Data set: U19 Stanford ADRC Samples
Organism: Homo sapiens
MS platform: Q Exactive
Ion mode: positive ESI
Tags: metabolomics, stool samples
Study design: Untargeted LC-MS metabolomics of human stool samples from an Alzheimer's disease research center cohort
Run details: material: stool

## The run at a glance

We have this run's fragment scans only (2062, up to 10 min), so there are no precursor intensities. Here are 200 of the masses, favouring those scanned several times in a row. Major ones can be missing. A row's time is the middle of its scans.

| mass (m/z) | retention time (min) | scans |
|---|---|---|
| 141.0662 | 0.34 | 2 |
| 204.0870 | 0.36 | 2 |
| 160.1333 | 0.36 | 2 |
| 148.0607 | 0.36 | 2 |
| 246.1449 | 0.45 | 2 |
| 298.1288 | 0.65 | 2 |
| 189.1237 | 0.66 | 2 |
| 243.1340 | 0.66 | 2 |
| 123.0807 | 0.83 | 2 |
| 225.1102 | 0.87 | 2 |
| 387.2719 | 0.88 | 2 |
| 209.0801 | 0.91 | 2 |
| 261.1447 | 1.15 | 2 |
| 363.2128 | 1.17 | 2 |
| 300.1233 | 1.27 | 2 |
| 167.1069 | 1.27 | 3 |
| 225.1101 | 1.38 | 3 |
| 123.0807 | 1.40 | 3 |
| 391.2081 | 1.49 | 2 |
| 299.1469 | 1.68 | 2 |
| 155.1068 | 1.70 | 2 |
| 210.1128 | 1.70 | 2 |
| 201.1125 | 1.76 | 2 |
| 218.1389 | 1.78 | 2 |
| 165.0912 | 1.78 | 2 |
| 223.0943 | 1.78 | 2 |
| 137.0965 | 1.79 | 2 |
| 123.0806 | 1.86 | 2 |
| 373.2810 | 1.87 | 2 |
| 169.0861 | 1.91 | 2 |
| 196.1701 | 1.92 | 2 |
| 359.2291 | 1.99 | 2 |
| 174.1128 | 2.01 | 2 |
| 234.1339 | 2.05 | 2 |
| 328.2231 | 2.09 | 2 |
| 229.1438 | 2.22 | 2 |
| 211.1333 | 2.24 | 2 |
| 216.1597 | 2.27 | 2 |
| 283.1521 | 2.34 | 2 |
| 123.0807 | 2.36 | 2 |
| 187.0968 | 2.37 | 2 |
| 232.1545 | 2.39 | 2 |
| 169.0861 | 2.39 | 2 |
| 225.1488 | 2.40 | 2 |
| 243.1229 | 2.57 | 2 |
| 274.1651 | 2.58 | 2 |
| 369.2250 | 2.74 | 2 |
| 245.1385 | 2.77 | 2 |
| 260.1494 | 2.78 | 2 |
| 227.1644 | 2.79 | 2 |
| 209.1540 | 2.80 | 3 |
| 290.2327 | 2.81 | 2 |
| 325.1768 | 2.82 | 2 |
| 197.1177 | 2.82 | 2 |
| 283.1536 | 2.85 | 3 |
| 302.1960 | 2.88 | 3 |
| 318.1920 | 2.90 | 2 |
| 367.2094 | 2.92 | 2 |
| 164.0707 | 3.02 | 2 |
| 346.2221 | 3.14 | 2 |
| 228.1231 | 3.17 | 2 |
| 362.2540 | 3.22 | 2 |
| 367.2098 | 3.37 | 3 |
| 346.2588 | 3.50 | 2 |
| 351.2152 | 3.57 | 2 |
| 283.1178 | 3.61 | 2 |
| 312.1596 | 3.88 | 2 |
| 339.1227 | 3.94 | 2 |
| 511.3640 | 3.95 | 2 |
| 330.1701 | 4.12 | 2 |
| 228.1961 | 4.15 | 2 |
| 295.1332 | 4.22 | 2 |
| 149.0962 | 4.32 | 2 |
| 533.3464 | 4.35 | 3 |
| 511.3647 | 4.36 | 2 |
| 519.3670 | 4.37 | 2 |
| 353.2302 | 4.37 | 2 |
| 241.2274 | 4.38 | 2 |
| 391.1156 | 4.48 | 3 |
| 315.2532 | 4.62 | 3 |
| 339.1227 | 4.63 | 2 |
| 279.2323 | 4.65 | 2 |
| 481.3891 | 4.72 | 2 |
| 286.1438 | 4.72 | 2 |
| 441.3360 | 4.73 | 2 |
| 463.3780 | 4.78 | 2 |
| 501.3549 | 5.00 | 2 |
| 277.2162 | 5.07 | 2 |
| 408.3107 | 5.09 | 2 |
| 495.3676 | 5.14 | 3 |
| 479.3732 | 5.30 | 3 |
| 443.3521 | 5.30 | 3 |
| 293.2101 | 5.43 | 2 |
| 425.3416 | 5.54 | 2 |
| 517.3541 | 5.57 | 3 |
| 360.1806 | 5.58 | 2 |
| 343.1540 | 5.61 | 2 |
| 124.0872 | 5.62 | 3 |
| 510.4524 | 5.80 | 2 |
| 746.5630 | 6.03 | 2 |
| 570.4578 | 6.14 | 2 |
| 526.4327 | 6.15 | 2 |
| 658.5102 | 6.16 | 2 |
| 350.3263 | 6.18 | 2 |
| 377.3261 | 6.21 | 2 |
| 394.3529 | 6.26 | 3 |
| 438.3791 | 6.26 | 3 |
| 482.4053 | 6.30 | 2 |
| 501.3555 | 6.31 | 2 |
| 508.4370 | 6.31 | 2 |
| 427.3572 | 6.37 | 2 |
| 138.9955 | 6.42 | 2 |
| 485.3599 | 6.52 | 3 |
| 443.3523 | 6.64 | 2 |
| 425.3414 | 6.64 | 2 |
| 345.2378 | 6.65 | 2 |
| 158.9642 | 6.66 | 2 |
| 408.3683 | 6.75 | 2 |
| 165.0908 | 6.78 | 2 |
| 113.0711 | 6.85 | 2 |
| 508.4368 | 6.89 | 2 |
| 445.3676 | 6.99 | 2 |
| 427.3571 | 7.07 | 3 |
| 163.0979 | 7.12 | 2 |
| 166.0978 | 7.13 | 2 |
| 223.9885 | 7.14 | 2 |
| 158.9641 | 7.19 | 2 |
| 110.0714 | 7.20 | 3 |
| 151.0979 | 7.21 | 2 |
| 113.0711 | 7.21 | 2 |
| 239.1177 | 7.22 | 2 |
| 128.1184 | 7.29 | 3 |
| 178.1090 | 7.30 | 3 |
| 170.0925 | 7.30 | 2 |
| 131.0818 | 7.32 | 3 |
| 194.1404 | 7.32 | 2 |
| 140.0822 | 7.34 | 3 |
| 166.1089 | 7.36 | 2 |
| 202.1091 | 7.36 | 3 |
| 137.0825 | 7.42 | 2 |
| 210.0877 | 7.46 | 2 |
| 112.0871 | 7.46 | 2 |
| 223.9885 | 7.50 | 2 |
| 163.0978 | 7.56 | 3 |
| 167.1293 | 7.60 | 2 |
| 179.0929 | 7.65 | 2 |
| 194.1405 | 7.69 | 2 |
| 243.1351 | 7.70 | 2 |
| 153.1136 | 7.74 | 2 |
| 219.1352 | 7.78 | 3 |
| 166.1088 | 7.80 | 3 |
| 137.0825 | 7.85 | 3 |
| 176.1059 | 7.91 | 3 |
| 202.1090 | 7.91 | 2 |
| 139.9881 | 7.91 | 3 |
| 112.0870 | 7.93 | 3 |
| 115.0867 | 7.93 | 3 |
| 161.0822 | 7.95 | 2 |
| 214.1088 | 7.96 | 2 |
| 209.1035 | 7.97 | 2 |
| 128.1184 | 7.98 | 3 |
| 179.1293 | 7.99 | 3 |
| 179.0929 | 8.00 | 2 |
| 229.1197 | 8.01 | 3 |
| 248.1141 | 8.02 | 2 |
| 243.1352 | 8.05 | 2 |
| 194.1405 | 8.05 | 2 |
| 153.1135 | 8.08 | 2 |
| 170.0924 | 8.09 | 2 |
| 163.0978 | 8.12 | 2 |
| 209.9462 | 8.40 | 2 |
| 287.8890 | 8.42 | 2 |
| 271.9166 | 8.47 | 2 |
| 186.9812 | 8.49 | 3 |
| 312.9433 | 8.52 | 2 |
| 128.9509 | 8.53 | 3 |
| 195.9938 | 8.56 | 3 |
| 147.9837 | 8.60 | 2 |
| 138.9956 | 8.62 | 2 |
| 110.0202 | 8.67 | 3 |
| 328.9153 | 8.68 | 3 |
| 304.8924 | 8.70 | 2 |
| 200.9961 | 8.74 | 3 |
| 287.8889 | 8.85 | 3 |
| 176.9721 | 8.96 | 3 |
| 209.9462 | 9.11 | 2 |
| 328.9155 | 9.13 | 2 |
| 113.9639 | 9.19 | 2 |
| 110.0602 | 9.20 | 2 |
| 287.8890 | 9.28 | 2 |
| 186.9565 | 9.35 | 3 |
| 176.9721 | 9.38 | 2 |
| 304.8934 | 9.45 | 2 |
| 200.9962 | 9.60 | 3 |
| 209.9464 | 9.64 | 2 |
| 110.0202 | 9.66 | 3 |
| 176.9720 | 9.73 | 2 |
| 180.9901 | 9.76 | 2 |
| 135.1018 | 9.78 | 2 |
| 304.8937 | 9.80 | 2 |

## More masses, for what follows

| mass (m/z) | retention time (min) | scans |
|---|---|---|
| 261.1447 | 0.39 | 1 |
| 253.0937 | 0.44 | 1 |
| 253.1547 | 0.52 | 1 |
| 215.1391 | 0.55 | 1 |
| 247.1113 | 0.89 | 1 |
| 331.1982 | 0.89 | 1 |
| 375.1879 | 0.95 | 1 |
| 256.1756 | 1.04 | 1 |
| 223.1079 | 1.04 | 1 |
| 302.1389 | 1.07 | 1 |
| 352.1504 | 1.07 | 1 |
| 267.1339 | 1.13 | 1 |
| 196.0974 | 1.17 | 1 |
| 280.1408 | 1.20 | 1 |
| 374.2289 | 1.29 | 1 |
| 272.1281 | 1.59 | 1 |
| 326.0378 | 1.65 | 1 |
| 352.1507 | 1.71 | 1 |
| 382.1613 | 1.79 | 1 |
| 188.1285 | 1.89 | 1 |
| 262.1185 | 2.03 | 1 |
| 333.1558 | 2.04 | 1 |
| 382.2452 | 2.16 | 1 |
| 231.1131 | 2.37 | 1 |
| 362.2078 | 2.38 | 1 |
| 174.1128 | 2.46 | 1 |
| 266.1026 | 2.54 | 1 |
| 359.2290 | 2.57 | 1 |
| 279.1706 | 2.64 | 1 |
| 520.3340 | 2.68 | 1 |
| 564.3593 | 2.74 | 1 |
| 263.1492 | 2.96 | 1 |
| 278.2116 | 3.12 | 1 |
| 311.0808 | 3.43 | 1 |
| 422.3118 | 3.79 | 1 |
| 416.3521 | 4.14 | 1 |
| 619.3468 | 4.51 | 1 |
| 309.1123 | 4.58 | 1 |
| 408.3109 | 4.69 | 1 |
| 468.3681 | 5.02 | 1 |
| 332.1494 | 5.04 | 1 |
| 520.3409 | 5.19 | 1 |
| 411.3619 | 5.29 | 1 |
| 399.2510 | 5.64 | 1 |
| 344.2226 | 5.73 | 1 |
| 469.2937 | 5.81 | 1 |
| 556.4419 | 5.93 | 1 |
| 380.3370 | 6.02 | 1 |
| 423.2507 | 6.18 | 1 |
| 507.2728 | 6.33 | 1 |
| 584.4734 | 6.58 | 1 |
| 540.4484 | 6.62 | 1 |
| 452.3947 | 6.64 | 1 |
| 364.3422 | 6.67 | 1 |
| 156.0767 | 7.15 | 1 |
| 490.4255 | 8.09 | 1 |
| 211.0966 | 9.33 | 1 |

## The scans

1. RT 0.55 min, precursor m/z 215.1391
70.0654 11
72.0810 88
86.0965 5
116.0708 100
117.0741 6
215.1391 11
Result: Marker ions: 72.0810 valine immonium. [M+H]+ of Valylproline (C10H18N2O3); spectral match. CC(C)C(N)C(=O)N1CCCC1C(=O)O. Belongs to Organic acids and derivatives / Carboxylic acids and derivatives.

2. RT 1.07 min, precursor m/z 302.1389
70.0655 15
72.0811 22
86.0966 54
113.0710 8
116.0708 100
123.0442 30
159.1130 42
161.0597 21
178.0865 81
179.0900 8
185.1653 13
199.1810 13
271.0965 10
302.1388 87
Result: Mass differences fit CH5N to 271.0965. Fragment formulas: 178.0865 C10H12NO2+, 123.0442 C7H7O2+, 116.0708 C5H10NO2+, 86.0966 C5H12N+. Tentatively CN1CCc2cc(O)c(O)cc2C1Cc1ccc(O)c(O)c1 or a related isomer (C17H19NO4, [M+H]+). Confidence 0.51.
Possible structures for C17H19NO4 [M+H]+ (probability):
- CN1CCc2cc(O)c(O)cc2C1Cc1ccc(O)c(O)c1 39%
- COc1cc2c(cc1O)CCNC2Cc1ccc(O)c(O)c1 4%
- 6-O-Methylnorlaudanosoline, COc1cc2c(cc1O)C(Cc1ccc(O)c(O)c1)NCC2 4%
- CN1Cc2cc(O)c(O)cc2C(Cc2cccc(O)c2O)C1 4%
- not listed 49%

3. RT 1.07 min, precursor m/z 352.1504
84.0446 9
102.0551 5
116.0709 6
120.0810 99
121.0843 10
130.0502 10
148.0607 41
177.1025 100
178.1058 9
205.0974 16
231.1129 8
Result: Peaks explained: 177.1025 C10H13N2O+, 148.0607 C5H10NO4+, 120.0810 C8H10N+. Tentatively Gly-Phe-Glu, NCC(=O)NC(Cc1ccccc1)C(=O)NC(CCC(=O)O)C(=O)O or a related isomer (C16H21N3O6, [M+H]+). Confidence 0.63. Likely class: Carboxylic acids and derivatives.

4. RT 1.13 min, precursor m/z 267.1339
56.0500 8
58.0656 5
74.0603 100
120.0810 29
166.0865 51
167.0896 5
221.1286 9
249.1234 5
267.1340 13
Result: The precursor loses CH2O2 (formic acid (or H2O + CO)) to 221.1286. Marker ions: 120.0810 phenylalanine immonium. Neutral formula C13H18N2O4 ([M+H]+); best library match H-Thr-Phe-OH, SMILES CC(O)C(N)C(=O)NC(Cc1ccccc1)C(=O)O.

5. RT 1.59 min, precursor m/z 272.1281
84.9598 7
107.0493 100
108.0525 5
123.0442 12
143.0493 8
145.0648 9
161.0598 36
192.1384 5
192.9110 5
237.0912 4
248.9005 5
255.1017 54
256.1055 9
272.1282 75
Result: Assigned ions: 255.1017 C16H15O3+, 161.0598 C10H9O2+, 145.0648 C10H9O+, 143.0493 C10H7O+, 123.0442 C7H7O2+, 107.0493 C7H7O+. Formula C16H17NO3, ion [M+H]+. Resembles Higenamine (Oc1ccc(CC2NCCc3cc(O)c(O)cc32)cc1) but not peak for peak; possibly an isomer.

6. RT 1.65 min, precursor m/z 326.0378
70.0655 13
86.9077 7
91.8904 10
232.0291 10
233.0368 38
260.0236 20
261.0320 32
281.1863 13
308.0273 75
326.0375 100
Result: Mass differences fit H2O to 308.0273. Likely Urothion, CSc1c(C(O)CO)sc2nc3nc(N)[nH]c(=O)c3nc12 (C11H11N5O3S2, [M+H]+). Confidence 0.74.
Possible structures for C11H11N5O3S2 [M+H]+ (probability):
- Urothion, CSc1c(C(O)CO)sc2nc3nc(N)[nH]c(=O)c3nc12 74%
- not listed 26%

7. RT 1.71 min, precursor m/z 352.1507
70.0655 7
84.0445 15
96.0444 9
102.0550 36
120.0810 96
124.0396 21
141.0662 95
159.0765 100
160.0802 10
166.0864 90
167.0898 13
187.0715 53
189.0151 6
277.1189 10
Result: Mass differences fit C2H5NO2 to 277.1189. Fragments: 159.0765 C6H11N2O3+, 120.0810 C8H10N+. Tentatively Gly-Glu-Phe, NCC(=O)NC(CCC(=O)O)C(=O)NC(Cc1ccccc1)C(=O)O or a related isomer (C16H21N3O6, [M+H]+). Confidence 0.68.

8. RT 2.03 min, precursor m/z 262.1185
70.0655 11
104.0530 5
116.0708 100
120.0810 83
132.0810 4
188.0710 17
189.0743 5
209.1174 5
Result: Assigned ions: 188.0710 C11H10NO2+, 120.0810 C8H10N+, 116.0708 C5H10NO2+, 70.0655 C4H8N+. Tentatively Glycyl-tryptophan, NCC(=O)NC(Cc1c[nH]c2ccccc12)C(=O)O or a related isomer (C13H15N3O3, [M+H]+). Confidence 0.70. Likely class: Carboxylic acids and derivatives.

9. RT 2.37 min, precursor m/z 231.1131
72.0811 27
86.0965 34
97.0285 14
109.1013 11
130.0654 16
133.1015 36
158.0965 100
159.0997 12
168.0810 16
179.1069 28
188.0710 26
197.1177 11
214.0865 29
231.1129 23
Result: Mass differences fit NH3 to 214.0865. Assigned ions: 158.0965 C11H12N+, 133.1015 C10H13+. Likely Tetrahydroharman-3-carboxylic acid, CC1NC(C(=O)O)Cc2c1[nH]c1ccccc21 (C13H14N2O2, [M+H]+). Confidence 0.76.
Possible structures for C13H14N2O2 [M+H]+ (probability):
- Tetrahydroharman-3-carboxylic acid, CC1NC(C(=O)O)Cc2c1[nH]c1ccccc21 76%
- CC1c2c([nH]c3ccccc23)CNC1C(=O)O 5%
- CC1NC(=O)C(O)Cc2c1[nH]c1ccccc21 5%
- not listed 14%

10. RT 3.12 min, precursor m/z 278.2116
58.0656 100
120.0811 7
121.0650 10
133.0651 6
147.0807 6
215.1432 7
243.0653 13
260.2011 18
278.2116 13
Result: Peaks explained: 260.2011 C17H26NO+, 58.0656 C3H8N+. Formula C17H27NO2, ion [M+H]+. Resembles Venlafaxine (COc1ccc(C(CN(C)C)C2(O)CCCCC2)cc1) but not peak for peak; possibly an isomer. Alternative with the same formula: Zenidolol (Cc1ccc(OCC(O)C(C)NC(C)C)c2c1CCC2). (Benzenoids / Phenol ethers)

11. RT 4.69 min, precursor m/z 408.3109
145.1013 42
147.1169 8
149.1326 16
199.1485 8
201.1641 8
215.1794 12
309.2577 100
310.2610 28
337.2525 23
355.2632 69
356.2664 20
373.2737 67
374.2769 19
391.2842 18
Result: Fragments: 373.2737 C24H37O3+, 355.2632 C24H35O2+, 309.2577 C23H33+. Tentative: 12-Ketolithocholic acid (C24H38O4, [M+NH4]+), CC(CCC(=O)O)C1CCC2C3CCC4CC(O)CCC4(C)C3CC(=O)C12C, or a close isomer. (Steroids and steroid derivatives)

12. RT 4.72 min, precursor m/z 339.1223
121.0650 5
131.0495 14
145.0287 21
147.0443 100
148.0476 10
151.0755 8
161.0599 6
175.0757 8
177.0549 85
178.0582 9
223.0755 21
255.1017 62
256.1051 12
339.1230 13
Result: Demethoxycurcumin, C20H18O5, [M+H]+, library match (level 2). SMILES c1cc(O)c(OC)cc1C=CC(=O)CC(=O)C=Cc1ccc(O)cc1. Class: Phenylpropanoids and polyketides > Diarylheptanoids.

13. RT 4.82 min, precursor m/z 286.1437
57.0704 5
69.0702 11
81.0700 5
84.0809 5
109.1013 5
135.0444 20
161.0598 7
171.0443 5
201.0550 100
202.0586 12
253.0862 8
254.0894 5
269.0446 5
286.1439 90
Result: Fragment formulas: 201.0550 C12H9O3+, 135.0444 C8H7O2+. Formula C17H19NO3, ion [M+H]+. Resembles Piperine (O=C(C=CC=Cc1ccc2c(c1)OCO2)N1CCCCC1) but not peak for peak; possibly an isomer.

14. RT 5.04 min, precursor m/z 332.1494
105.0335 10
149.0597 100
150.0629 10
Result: C18H18O5, seen as [M+NH4]+; assigned to Diethylene glycol dibenzoate, O=C(OCCOCCOC(=O)c1ccccc1)c1ccccc1. Confidence 0.97. Likely class: Benzene and substituted derivatives.
Possible structures for C18H18O5 [M+NH4]+ (probability):
- Diethylene glycol dibenzoate, O=C(OCCOCCOC(=O)c1ccccc1)c1ccccc1 97%
- not listed 3%

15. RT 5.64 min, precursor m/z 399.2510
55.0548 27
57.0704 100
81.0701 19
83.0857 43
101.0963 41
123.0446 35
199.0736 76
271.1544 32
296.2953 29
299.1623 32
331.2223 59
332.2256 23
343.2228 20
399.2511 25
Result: Peaks explained: 199.0736 C6H16O5P+, 101.0963 C6H13O+, 83.0857 C6H11+, 57.0704 C4H9+. Tentatively Tri(butoxyethyl)phosphate, CCCCOCCOP(=O)(OCCOCCCC)OCCOCCCC (C18H39O7P, [M+H]+). Confidence 0.58. Likely class: Organic phosphoric acids and derivatives.
Possible structures for C18H39O7P [M+H]+ (probability):
- Tri(butoxyethyl)phosphate, CCCCOCCOP(=O)(OCCOCCCC)OCCOCCCC 58%
- tris[2-(2-methylpropoxy)ethyl] phosphate, CC(C)COCCOP(=O)(OCCOCC(C)C)OCCOCC(C)C 5%
- not listed 37%

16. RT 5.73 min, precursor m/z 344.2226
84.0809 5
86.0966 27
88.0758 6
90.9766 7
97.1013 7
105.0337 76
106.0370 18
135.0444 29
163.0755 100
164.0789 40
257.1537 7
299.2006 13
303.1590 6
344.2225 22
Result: Mass differences fit CH3NO to 299.2006. Tentatively Piperolein B, O=C(CCCCCCC=Cc1ccc2c(c1)OCO2)N1CCCCC1 (C21H29NO3, [M+H]+). Confidence 0.51. Likely class: Benzodioxoles. This scan alone may not settle the call.
Possible structures for C21H29NO3 [M+H]+ (probability):
- Piperolein B, O=C(CCCCCCC=Cc1ccc2c(c1)OCO2)N1CCCCC1 51%
- not listed 49%

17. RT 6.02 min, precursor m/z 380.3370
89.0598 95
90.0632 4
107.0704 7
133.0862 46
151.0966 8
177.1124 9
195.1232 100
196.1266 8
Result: Assigned ions: 195.1232 C8H19O5+, 151.0966 C6H15O4+, 107.0704 C4H11O3+. Tentatively 3,6,9,12-Tetraoxatetracosan-1-ol, CCCCCCCCCCCCOCCOCCOCCOCCO or a related isomer (C20H42O5, [M+NH4]+). Confidence 0.69.

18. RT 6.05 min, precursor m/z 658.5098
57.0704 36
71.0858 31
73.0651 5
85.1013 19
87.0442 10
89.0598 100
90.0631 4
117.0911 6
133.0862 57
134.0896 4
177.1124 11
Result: Fragments: 133.0862 C6H13O3+, 89.0598 C4H9O2+, 71.0858 C5H11+, 57.0704 C4H9+. Tentatively C13-Alcohol-10-ethoxylate, CCCCCCCCCCCCCOCCOCCOCCOCCOCCOCCOCCOCCOCCOCCO or a related isomer (C33H68O11, [M+NH4]+). Confidence 0.52. Likely class: Organooxygen compounds.
Possible structures for C33H68O11 [M+NH4]+ (probability):
- C13-Alcohol-10-ethoxylate, CCCCCCCCCCCCCOCCOCCOCCOCCOCCOCCOCCOCCOCCOCCO 38%
- CC(C)CCCCCCCCCCOCCOCCOCCOCCOCCOCCOCCOCCOCCOCCO 4%
- not listed 58%

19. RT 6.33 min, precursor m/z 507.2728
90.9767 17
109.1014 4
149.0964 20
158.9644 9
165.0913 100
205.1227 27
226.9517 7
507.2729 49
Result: Likely CCCc1ccc(C2OC(C(O)CO)C3OC(c4ccc(CCC)cc4)OC(CCC)C3O2)cc1 (C29H40O6, [M+Na]+). This ion alone may not settle the call. Confidence 0.77.

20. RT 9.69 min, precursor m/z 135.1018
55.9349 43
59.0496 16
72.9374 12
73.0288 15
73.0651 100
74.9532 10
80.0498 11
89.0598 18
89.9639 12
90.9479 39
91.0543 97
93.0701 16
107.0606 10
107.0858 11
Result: Mass differences fit C2H6O to 89.0598. Fragment formulas: 89.0598 C4H9O2+, 73.0651 C4H9O+, 73.0288 C3H5O2+, 59.0496 C3H7O+. Tentatively 2-(2-Ethoxyethoxy)ethanol, CCOCCOCCO or a related isomer (C6H14O3, [M+H]+).

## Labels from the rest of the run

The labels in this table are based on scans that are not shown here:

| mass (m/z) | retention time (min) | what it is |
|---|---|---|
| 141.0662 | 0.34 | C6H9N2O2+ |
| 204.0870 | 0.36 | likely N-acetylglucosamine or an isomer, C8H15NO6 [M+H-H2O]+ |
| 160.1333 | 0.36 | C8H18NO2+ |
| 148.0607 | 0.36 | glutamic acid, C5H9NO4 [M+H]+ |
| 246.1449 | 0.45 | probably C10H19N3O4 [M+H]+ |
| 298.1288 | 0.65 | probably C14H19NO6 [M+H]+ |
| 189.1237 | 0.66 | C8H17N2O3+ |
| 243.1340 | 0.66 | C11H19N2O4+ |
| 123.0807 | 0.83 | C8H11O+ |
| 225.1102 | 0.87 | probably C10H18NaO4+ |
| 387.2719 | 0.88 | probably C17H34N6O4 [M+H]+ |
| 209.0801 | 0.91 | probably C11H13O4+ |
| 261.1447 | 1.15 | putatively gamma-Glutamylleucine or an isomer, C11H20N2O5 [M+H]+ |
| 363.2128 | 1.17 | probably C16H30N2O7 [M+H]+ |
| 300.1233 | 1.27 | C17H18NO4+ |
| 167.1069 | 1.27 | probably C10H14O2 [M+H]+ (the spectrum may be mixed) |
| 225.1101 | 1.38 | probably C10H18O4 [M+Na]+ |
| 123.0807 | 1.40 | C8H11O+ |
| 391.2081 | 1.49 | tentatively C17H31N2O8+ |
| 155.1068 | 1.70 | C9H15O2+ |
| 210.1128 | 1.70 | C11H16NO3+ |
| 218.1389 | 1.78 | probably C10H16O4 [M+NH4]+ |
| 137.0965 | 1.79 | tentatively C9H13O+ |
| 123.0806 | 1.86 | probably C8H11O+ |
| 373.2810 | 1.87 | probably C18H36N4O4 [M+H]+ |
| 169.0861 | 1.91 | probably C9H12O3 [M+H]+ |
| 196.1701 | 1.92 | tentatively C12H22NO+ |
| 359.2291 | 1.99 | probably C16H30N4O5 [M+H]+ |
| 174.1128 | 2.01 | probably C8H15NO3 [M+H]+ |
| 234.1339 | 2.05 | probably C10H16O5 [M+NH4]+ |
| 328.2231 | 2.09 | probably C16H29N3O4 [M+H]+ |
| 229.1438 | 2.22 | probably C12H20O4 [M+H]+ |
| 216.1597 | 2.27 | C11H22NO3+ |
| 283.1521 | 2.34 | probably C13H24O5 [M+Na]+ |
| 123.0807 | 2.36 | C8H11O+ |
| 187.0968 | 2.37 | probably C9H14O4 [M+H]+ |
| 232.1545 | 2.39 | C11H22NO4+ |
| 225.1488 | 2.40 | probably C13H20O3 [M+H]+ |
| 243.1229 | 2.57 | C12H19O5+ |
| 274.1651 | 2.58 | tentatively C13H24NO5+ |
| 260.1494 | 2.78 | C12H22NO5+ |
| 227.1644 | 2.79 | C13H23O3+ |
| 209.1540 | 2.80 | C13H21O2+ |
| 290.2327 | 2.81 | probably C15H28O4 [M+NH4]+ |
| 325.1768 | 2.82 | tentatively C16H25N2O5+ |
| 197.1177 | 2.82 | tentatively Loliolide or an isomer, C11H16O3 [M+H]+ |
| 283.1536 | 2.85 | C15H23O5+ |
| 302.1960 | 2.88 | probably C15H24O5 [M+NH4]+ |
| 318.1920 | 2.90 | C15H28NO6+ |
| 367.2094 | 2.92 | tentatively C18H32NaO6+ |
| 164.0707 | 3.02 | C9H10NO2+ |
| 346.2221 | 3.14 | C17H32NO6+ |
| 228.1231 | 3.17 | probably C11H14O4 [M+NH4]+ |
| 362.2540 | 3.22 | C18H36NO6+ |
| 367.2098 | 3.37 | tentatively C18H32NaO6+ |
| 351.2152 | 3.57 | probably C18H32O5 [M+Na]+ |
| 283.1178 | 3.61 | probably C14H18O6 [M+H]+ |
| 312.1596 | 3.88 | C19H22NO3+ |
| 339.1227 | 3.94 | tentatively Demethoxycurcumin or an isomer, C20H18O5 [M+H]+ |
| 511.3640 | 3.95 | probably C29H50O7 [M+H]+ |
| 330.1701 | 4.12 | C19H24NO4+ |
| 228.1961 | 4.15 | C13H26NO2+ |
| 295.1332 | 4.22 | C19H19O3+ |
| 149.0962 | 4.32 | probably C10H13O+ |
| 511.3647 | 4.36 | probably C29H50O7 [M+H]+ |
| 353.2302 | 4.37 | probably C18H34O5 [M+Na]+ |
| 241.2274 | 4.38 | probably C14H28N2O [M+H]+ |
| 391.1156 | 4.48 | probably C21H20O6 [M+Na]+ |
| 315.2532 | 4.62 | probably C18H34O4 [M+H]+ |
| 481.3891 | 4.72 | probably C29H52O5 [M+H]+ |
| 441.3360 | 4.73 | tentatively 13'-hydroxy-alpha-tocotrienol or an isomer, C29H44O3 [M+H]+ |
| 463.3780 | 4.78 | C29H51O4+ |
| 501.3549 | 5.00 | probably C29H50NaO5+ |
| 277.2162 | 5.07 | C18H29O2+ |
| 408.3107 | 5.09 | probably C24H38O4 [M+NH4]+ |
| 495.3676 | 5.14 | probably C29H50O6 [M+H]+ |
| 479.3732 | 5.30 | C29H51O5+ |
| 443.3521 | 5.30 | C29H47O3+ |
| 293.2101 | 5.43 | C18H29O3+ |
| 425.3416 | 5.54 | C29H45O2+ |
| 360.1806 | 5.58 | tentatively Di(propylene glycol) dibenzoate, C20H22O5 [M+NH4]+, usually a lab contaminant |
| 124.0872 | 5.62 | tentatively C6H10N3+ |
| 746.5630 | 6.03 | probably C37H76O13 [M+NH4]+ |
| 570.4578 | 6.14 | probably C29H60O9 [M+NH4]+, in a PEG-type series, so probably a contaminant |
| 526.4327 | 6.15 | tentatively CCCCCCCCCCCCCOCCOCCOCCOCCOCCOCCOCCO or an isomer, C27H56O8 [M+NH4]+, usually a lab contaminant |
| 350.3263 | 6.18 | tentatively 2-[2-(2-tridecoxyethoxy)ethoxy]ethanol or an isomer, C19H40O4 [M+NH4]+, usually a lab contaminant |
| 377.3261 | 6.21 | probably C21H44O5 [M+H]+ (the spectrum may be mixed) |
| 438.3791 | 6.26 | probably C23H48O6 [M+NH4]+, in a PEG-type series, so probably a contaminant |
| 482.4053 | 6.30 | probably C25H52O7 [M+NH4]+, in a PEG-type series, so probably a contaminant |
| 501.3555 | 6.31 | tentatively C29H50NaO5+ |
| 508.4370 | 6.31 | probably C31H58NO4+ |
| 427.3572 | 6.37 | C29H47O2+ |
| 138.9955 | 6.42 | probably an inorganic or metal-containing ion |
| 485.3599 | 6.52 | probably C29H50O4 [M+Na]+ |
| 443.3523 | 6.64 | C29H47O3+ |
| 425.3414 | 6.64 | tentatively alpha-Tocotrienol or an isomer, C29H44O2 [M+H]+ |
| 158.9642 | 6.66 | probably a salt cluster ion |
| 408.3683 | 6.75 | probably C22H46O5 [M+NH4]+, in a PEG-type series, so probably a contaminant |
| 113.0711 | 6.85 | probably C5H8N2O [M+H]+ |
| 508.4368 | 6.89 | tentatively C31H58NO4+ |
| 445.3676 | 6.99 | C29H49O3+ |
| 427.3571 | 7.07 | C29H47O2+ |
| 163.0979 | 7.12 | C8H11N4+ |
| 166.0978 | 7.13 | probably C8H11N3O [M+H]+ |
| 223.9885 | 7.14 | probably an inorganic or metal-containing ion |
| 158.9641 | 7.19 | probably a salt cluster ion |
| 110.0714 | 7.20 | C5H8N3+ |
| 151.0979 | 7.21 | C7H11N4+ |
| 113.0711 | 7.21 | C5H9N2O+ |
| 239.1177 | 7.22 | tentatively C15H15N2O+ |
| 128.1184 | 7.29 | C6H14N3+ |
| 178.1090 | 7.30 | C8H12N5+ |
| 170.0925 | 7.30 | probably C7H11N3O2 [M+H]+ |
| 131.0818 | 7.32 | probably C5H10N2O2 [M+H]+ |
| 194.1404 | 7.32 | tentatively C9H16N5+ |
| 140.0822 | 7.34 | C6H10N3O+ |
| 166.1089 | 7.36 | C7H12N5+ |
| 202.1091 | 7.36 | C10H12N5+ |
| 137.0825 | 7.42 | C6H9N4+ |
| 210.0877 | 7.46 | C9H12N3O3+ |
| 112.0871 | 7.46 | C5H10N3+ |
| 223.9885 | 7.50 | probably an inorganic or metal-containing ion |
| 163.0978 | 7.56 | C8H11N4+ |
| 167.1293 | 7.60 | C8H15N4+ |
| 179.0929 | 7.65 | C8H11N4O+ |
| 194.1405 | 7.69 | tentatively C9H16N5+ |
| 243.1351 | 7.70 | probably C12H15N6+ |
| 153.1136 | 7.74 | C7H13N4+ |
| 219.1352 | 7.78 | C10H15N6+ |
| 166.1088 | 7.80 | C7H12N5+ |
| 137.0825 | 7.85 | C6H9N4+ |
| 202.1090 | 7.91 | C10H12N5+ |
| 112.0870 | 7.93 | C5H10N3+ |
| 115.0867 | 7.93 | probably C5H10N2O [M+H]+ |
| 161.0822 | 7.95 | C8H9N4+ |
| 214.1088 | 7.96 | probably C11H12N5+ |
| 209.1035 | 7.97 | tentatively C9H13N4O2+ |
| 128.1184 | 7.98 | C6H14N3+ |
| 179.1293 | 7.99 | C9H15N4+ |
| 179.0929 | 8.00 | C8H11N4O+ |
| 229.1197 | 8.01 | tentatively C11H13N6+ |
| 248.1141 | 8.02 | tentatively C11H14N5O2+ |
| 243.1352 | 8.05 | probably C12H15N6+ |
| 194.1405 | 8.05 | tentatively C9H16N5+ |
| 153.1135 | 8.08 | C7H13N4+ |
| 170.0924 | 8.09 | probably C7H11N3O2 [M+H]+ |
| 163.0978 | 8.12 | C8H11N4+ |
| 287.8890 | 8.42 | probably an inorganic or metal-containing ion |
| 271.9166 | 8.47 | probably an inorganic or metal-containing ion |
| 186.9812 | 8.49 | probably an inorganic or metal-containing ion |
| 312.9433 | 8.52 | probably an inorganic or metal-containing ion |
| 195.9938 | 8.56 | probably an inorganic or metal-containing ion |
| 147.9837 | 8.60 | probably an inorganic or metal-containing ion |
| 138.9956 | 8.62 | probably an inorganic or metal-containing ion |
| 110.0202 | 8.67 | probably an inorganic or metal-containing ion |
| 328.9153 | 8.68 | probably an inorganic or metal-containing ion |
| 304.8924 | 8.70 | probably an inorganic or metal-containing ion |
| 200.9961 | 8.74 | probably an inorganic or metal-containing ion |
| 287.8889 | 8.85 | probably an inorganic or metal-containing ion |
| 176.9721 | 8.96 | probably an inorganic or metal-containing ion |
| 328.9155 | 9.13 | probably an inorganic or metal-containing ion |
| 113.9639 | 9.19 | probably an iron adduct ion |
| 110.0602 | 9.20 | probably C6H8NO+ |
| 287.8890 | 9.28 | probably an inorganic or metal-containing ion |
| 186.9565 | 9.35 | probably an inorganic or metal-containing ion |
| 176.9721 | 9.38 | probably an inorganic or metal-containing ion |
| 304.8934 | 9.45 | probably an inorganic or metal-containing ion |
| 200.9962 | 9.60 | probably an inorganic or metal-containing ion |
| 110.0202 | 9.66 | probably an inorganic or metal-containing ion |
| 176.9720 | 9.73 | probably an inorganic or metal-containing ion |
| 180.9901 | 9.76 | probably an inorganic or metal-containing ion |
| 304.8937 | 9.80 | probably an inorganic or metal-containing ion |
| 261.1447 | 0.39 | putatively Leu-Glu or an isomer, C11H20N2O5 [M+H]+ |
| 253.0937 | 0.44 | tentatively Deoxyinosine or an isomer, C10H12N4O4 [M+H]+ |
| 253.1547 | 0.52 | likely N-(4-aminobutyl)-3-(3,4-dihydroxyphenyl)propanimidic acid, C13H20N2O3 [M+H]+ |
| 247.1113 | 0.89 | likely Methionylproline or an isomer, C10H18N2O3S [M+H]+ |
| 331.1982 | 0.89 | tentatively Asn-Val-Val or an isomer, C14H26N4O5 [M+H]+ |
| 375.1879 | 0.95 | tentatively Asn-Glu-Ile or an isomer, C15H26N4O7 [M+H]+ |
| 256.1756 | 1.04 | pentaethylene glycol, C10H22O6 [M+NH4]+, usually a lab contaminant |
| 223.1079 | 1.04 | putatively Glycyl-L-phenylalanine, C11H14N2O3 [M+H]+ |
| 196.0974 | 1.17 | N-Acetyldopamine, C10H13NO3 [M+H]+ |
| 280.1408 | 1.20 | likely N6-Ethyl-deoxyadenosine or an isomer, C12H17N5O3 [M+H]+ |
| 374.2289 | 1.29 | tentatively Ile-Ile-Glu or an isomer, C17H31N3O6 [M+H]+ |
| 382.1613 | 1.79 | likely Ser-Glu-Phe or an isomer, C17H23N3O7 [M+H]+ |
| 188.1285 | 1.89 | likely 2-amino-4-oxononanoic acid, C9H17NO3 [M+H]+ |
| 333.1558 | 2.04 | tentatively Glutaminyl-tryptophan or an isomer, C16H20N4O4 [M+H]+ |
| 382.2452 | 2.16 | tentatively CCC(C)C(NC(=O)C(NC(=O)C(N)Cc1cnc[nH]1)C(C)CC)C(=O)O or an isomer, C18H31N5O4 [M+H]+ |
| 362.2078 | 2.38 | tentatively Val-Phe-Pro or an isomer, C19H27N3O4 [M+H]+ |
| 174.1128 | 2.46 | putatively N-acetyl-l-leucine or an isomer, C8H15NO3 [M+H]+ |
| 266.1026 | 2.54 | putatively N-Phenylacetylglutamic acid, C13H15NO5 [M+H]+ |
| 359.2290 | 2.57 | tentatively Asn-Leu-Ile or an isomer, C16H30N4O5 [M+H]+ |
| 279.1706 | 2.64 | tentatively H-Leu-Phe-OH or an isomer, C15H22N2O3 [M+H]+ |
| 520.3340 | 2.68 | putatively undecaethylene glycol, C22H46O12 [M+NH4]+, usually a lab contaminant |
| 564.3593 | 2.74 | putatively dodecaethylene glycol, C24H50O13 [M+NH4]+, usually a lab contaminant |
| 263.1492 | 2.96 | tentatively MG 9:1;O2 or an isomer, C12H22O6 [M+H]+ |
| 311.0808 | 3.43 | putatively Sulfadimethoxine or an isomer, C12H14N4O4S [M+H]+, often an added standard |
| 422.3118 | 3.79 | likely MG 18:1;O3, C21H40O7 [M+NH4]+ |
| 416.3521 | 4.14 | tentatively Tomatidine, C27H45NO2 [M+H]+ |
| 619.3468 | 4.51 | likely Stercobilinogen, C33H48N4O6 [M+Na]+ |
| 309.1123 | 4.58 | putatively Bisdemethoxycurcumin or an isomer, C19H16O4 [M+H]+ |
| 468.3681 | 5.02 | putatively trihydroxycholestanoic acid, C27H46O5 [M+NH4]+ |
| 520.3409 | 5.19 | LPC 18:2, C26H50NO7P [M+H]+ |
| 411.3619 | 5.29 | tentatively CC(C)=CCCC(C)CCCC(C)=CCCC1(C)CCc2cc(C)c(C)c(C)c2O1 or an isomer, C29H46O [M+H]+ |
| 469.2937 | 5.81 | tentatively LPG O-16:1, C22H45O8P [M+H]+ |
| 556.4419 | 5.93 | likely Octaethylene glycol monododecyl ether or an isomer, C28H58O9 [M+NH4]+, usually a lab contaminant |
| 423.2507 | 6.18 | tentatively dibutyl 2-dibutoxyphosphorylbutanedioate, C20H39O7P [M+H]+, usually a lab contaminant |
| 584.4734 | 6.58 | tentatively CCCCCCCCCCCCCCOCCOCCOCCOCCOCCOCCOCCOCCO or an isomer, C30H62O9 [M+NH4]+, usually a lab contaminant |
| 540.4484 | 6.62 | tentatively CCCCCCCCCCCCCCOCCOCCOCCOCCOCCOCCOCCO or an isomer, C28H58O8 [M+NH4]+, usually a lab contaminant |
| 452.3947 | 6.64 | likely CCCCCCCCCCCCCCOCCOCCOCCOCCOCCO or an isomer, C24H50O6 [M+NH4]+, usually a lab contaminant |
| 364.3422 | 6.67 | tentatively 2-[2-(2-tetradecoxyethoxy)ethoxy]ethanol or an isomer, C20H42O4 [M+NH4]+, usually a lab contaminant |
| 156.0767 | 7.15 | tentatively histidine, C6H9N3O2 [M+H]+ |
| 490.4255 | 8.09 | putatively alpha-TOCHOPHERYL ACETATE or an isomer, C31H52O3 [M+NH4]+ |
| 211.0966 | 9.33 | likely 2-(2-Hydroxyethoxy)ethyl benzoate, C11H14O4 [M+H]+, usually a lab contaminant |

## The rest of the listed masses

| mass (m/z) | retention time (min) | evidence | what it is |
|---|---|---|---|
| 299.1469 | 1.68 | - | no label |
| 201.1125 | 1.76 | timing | probably [M+H]+ of the molecule that gives 218.1389 (C10H16O4) |
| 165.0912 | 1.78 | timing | probably [M+H-2H2O]+ of the molecule that gives 218.1389 (C10H16O4) |
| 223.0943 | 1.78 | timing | probably [M+Na]+ of the molecule that gives 218.1389 (C10H16O4) |
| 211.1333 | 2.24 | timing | probably [M+H-H2O]+ of the molecule that gives 229.1438 (C12H20O4) |
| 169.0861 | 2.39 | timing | probably [M+H-H2O]+ of the molecule that gives 187.0968 (C9H14O4) |
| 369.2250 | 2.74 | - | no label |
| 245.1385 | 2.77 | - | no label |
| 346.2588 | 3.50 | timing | probably [M+NH4]+ of the molecule that gives 351.2152 (C18H32O5) |
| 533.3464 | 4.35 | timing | probably [M+Na]+ of the molecule that gives 511.3647 (C29H50O7) |
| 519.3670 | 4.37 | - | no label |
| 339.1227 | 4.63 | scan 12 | putatively Demethoxycurcumin, C20H18O5 [M+H]+ |
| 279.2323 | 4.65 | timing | probably [M+H-2H2O]+ of the molecule that gives 315.2532 (C18H34O4) |
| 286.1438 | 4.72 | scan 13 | tentatively Piperine or an isomer, C17H19NO3 [M+H]+ |
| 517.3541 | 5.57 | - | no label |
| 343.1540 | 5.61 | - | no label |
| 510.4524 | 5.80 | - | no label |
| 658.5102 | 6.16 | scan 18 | tentatively C13-Alcohol-10-ethoxylate or an isomer, C33H68O11 [M+NH4]+, usually a lab contaminant |
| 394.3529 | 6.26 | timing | probably [M+NH4]+ of the molecule that gives 377.3261 (C21H44O5) |
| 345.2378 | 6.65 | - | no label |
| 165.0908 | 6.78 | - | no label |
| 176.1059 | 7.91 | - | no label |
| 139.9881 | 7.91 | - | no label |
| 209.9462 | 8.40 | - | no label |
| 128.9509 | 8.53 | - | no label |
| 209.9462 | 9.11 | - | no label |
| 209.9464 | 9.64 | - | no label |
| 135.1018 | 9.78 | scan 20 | tentatively 2-(2-Ethoxyethoxy)ethanol or an isomer, C6H14O3 [M+H]+, usually a lab contaminant |
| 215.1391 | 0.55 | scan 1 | putatively Valylproline, C10H18N2O3 [M+H]+ |
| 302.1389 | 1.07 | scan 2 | tentatively CN1CCc2cc(O)c(O)cc2C1Cc1ccc(O)c(O)c1 or an isomer, C17H19NO4 [M+H]+ |
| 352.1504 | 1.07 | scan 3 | tentatively Gly-Phe-Glu or an isomer, C16H21N3O6 [M+H]+ |
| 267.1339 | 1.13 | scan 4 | putatively H-Thr-Phe-OH, C13H18N2O4 [M+H]+ |
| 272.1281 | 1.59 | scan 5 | tentatively Higenamine or an isomer, C16H17NO3 [M+H]+ |
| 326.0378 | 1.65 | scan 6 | likely Urothion, C11H11N5O3S2 [M+H]+ |
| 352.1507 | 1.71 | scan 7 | tentatively Gly-Glu-Phe or an isomer, C16H21N3O6 [M+H]+ |
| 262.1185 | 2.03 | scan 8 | tentatively Glycyl-tryptophan or an isomer, C13H15N3O3 [M+H]+ |
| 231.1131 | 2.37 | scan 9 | likely Tetrahydroharman-3-carboxylic acid, C13H14N2O2 [M+H]+ |
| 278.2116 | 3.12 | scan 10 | tentatively Venlafaxine or an isomer, C17H27NO2 [M+H]+ |
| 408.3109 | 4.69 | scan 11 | tentatively 12-Ketolithocholic acid or an isomer, C24H38O4 [M+NH4]+ |
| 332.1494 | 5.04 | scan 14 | Diethylene glycol dibenzoate, C18H18O5 [M+NH4]+, usually a lab contaminant |
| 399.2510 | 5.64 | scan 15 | tentatively Tri(butoxyethyl)phosphate, C18H39O7P [M+H]+, usually a lab contaminant |
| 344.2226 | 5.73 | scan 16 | tentatively Piperolein B, C21H29NO3 [M+H]+ |
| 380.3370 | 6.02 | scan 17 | tentatively 3,6,9,12-Tetraoxatetracosan-1-ol or an isomer, C20H42O5 [M+NH4]+, usually a lab contaminant |
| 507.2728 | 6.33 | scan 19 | likely CCCc1ccc(C2OC(C(O)CO)C3OC(c4ccc(CCC)cc4)OC(CCC)C3O2)cc1, C29H40O6 [M+Na]+ |

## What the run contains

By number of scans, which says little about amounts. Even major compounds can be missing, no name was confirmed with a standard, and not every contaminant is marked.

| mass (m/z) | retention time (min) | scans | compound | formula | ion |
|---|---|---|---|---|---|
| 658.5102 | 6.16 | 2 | tentatively C13-Alcohol-10-ethoxylate or an isomer, usually a lab contaminant | C33H68O11 | [M+NH4]+ |
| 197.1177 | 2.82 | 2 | tentatively Loliolide or an isomer | C11H16O3 | [M+H]+ |
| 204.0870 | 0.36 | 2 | likely N-acetylglucosamine or an isomer | C8H15NO6 | [M+H-H2O]+ |
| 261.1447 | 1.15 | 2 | putatively gamma-Glutamylleucine or an isomer | C11H20N2O5 | [M+H]+ |
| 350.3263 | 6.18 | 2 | tentatively 2-[2-(2-tridecoxyethoxy)ethoxy]ethanol or an isomer, usually a lab contaminant | C19H40O4 | [M+NH4]+ |
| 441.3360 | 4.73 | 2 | tentatively 13'-hydroxy-alpha-tocotrienol or an isomer | C29H44O3 | [M+H]+ |
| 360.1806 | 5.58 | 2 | tentatively Di(propylene glycol) dibenzoate, usually a lab contaminant | C20H22O5 | [M+NH4]+ |
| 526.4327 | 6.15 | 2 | tentatively CCCCCCCCCCCCCOCCOCCOCCOCCOCCOCCOCCO or an isomer, usually a lab contaminant | C27H56O8 | [M+NH4]+ |
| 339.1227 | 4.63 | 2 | putatively Demethoxycurcumin | C20H18O5 | [M+H]+ |
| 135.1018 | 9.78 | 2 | tentatively 2-(2-Ethoxyethoxy)ethanol or an isomer, usually a lab contaminant | C6H14O3 | [M+H]+ |
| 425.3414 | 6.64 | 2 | tentatively alpha-Tocotrienol or an isomer | C29H44O2 | [M+H]+ |
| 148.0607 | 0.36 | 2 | glutamic acid | C5H9NO4 | [M+H]+ |
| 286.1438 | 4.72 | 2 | tentatively Piperine or an isomer | C17H19NO3 | [M+H]+ |
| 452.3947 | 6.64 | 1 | likely CCCCCCCCCCCCCCOCCOCCOCCOCCOCCO or an isomer, usually a lab contaminant | C24H50O6 | [M+NH4]+ |
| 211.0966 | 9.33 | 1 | likely 2-(2-Hydroxyethoxy)ethyl benzoate, usually a lab contaminant | C11H14O4 | [M+H]+ |
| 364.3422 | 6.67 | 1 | tentatively 2-[2-(2-tetradecoxyethoxy)ethoxy]ethanol or an isomer, usually a lab contaminant | C20H42O4 | [M+NH4]+ |
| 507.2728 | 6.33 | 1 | likely CCCc1ccc(C2OC(C(O)CO)C3OC(c4ccc(CCC)cc4)OC(CCC)C3O2)cc1 | C29H40O6 | [M+Na]+ |
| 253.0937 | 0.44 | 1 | tentatively Deoxyinosine or an isomer | C10H12N4O4 | [M+H]+ |
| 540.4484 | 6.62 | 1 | tentatively CCCCCCCCCCCCCCOCCOCCOCCOCCOCCOCCOCCO or an isomer, usually a lab contaminant | C28H58O8 | [M+NH4]+ |
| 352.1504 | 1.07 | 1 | tentatively Gly-Phe-Glu or an isomer | C16H21N3O6 | [M+H]+ |
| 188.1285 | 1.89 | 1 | likely 2-amino-4-oxononanoic acid | C9H17NO3 | [M+H]+ |
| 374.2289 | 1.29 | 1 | tentatively Ile-Ile-Glu or an isomer | C17H31N3O6 | [M+H]+ |
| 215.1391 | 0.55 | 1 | putatively Valylproline | C10H18N2O3 | [M+H]+ |
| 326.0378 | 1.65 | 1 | likely Urothion | C11H11N5O3S2 | [M+H]+ |
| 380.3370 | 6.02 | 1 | tentatively 3,6,9,12-Tetraoxatetracosan-1-ol or an isomer, usually a lab contaminant | C20H42O5 | [M+NH4]+ |
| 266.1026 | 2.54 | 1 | putatively N-Phenylacetylglutamic acid | C13H15NO5 | [M+H]+ |
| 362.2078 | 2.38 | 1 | tentatively Val-Phe-Pro or an isomer | C19H27N3O4 | [M+H]+ |
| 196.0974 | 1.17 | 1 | N-Acetyldopamine | C10H13NO3 | [M+H]+ |
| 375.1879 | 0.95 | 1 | tentatively Asn-Glu-Ile or an isomer | C15H26N4O7 | [M+H]+ |
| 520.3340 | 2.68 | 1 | putatively undecaethylene glycol, usually a lab contaminant | C22H46O12 | [M+NH4]+ |
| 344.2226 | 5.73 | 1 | tentatively Piperolein B | C21H29NO3 | [M+H]+ |
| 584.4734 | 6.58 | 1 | tentatively CCCCCCCCCCCCCCOCCOCCOCCOCCOCCOCCOCCOCCO or an isomer, usually a lab contaminant | C30H62O9 | [M+NH4]+ |
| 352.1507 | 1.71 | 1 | tentatively Gly-Glu-Phe or an isomer | C16H21N3O6 | [M+H]+ |
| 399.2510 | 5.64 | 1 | tentatively Tri(butoxyethyl)phosphate, usually a lab contaminant | C18H39O7P | [M+H]+ |
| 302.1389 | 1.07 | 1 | tentatively CN1CCc2cc(O)c(O)cc2C1Cc1ccc(O)c(O)c1 or an isomer | C17H19NO4 | [M+H]+ |
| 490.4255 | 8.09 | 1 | putatively alpha-TOCHOPHERYL ACETATE or an isomer | C31H52O3 | [M+NH4]+ |
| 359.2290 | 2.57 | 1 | tentatively Asn-Leu-Ile or an isomer | C16H30N4O5 | [M+H]+ |
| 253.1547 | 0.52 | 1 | likely N-(4-aminobutyl)-3-(3,4-dihydroxyphenyl)propanimidic acid | C13H20N2O3 | [M+H]+ |
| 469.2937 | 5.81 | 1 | tentatively LPG O-16:1 | C22H45O8P | [M+H]+ |
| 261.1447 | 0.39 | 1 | putatively Leu-Glu or an isomer | C11H20N2O5 | [M+H]+ |
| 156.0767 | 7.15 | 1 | tentatively histidine | C6H9N3O2 | [M+H]+ |
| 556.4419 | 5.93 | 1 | likely Octaethylene glycol monododecyl ether or an isomer, usually a lab contaminant | C28H58O9 | [M+NH4]+ |
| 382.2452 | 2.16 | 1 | tentatively CCC(C)C(NC(=O)C(NC(=O)C(N)Cc1cnc[nH]1)C(C)CC)C(=O)O or an isomer | C18H31N5O4 | [M+H]+ |
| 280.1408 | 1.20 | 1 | likely N6-Ethyl-deoxyadenosine or an isomer | C12H17N5O3 | [M+H]+ |
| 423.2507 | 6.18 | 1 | tentatively dibutyl 2-dibutoxyphosphorylbutanedioate, usually a lab contaminant | C20H39O7P | [M+H]+ |
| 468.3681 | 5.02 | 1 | putatively trihydroxycholestanoic acid | C27H46O5 | [M+NH4]+ |
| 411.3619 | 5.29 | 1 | tentatively CC(C)=CCCC(C)CCCC(C)=CCCC1(C)CCc2cc(C)c(C)c(C)c2O1 or an isomer | C29H46O | [M+H]+ |
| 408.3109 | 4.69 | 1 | tentatively 12-Ketolithocholic acid or an isomer | C24H38O4 | [M+NH4]+ |
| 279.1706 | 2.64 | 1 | tentatively H-Leu-Phe-OH or an isomer | C15H22N2O3 | [M+H]+ |
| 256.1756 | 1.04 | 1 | pentaethylene glycol, usually a lab contaminant | C10H22O6 | [M+NH4]+ |
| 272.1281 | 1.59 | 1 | tentatively Higenamine or an isomer | C16H17NO3 | [M+H]+ |
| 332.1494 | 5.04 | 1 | Diethylene glycol dibenzoate, usually a lab contaminant | C18H18O5 | [M+NH4]+ |
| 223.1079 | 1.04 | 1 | putatively Glycyl-L-phenylalanine | C11H14N2O3 | [M+H]+ |
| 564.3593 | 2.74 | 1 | putatively dodecaethylene glycol, usually a lab contaminant | C24H50O13 | [M+NH4]+ |
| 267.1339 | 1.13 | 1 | putatively H-Thr-Phe-OH | C13H18N2O4 | [M+H]+ |
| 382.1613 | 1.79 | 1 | likely Ser-Glu-Phe or an isomer | C17H23N3O7 | [M+H]+ |
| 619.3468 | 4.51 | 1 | likely Stercobilinogen | C33H48N4O6 | [M+Na]+ |
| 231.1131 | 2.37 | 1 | likely Tetrahydroharman-3-carboxylic acid | C13H14N2O2 | [M+H]+ |
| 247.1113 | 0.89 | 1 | likely Methionylproline or an isomer | C10H18N2O3S | [M+H]+ |
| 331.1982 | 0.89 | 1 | tentatively Asn-Val-Val or an isomer | C14H26N4O5 | [M+H]+ |
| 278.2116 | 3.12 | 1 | tentatively Venlafaxine or an isomer | C17H27NO2 | [M+H]+ |
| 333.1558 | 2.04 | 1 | tentatively Glutaminyl-tryptophan or an isomer | C16H20N4O4 | [M+H]+ |
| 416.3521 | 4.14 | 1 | tentatively Tomatidine | C27H45NO2 | [M+H]+ |
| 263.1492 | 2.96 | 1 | tentatively MG 9:1;O2 or an isomer | C12H22O6 | [M+H]+ |
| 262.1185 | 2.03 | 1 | tentatively Glycyl-tryptophan or an isomer | C13H15N3O3 | [M+H]+ |
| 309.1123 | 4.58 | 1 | putatively Bisdemethoxycurcumin or an isomer | C19H16O4 | [M+H]+ |
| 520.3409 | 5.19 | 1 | LPC 18:2 | C26H50NO7P | [M+H]+ |
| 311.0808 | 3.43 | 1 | putatively Sulfadimethoxine or an isomer, often an added standard | C12H14N4O4S | [M+H]+ |
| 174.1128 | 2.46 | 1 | putatively N-acetyl-l-leucine or an isomer | C8H15NO3 | [M+H]+ |
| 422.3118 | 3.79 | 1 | likely MG 18:1;O3 | C21H40O7 | [M+NH4]+ |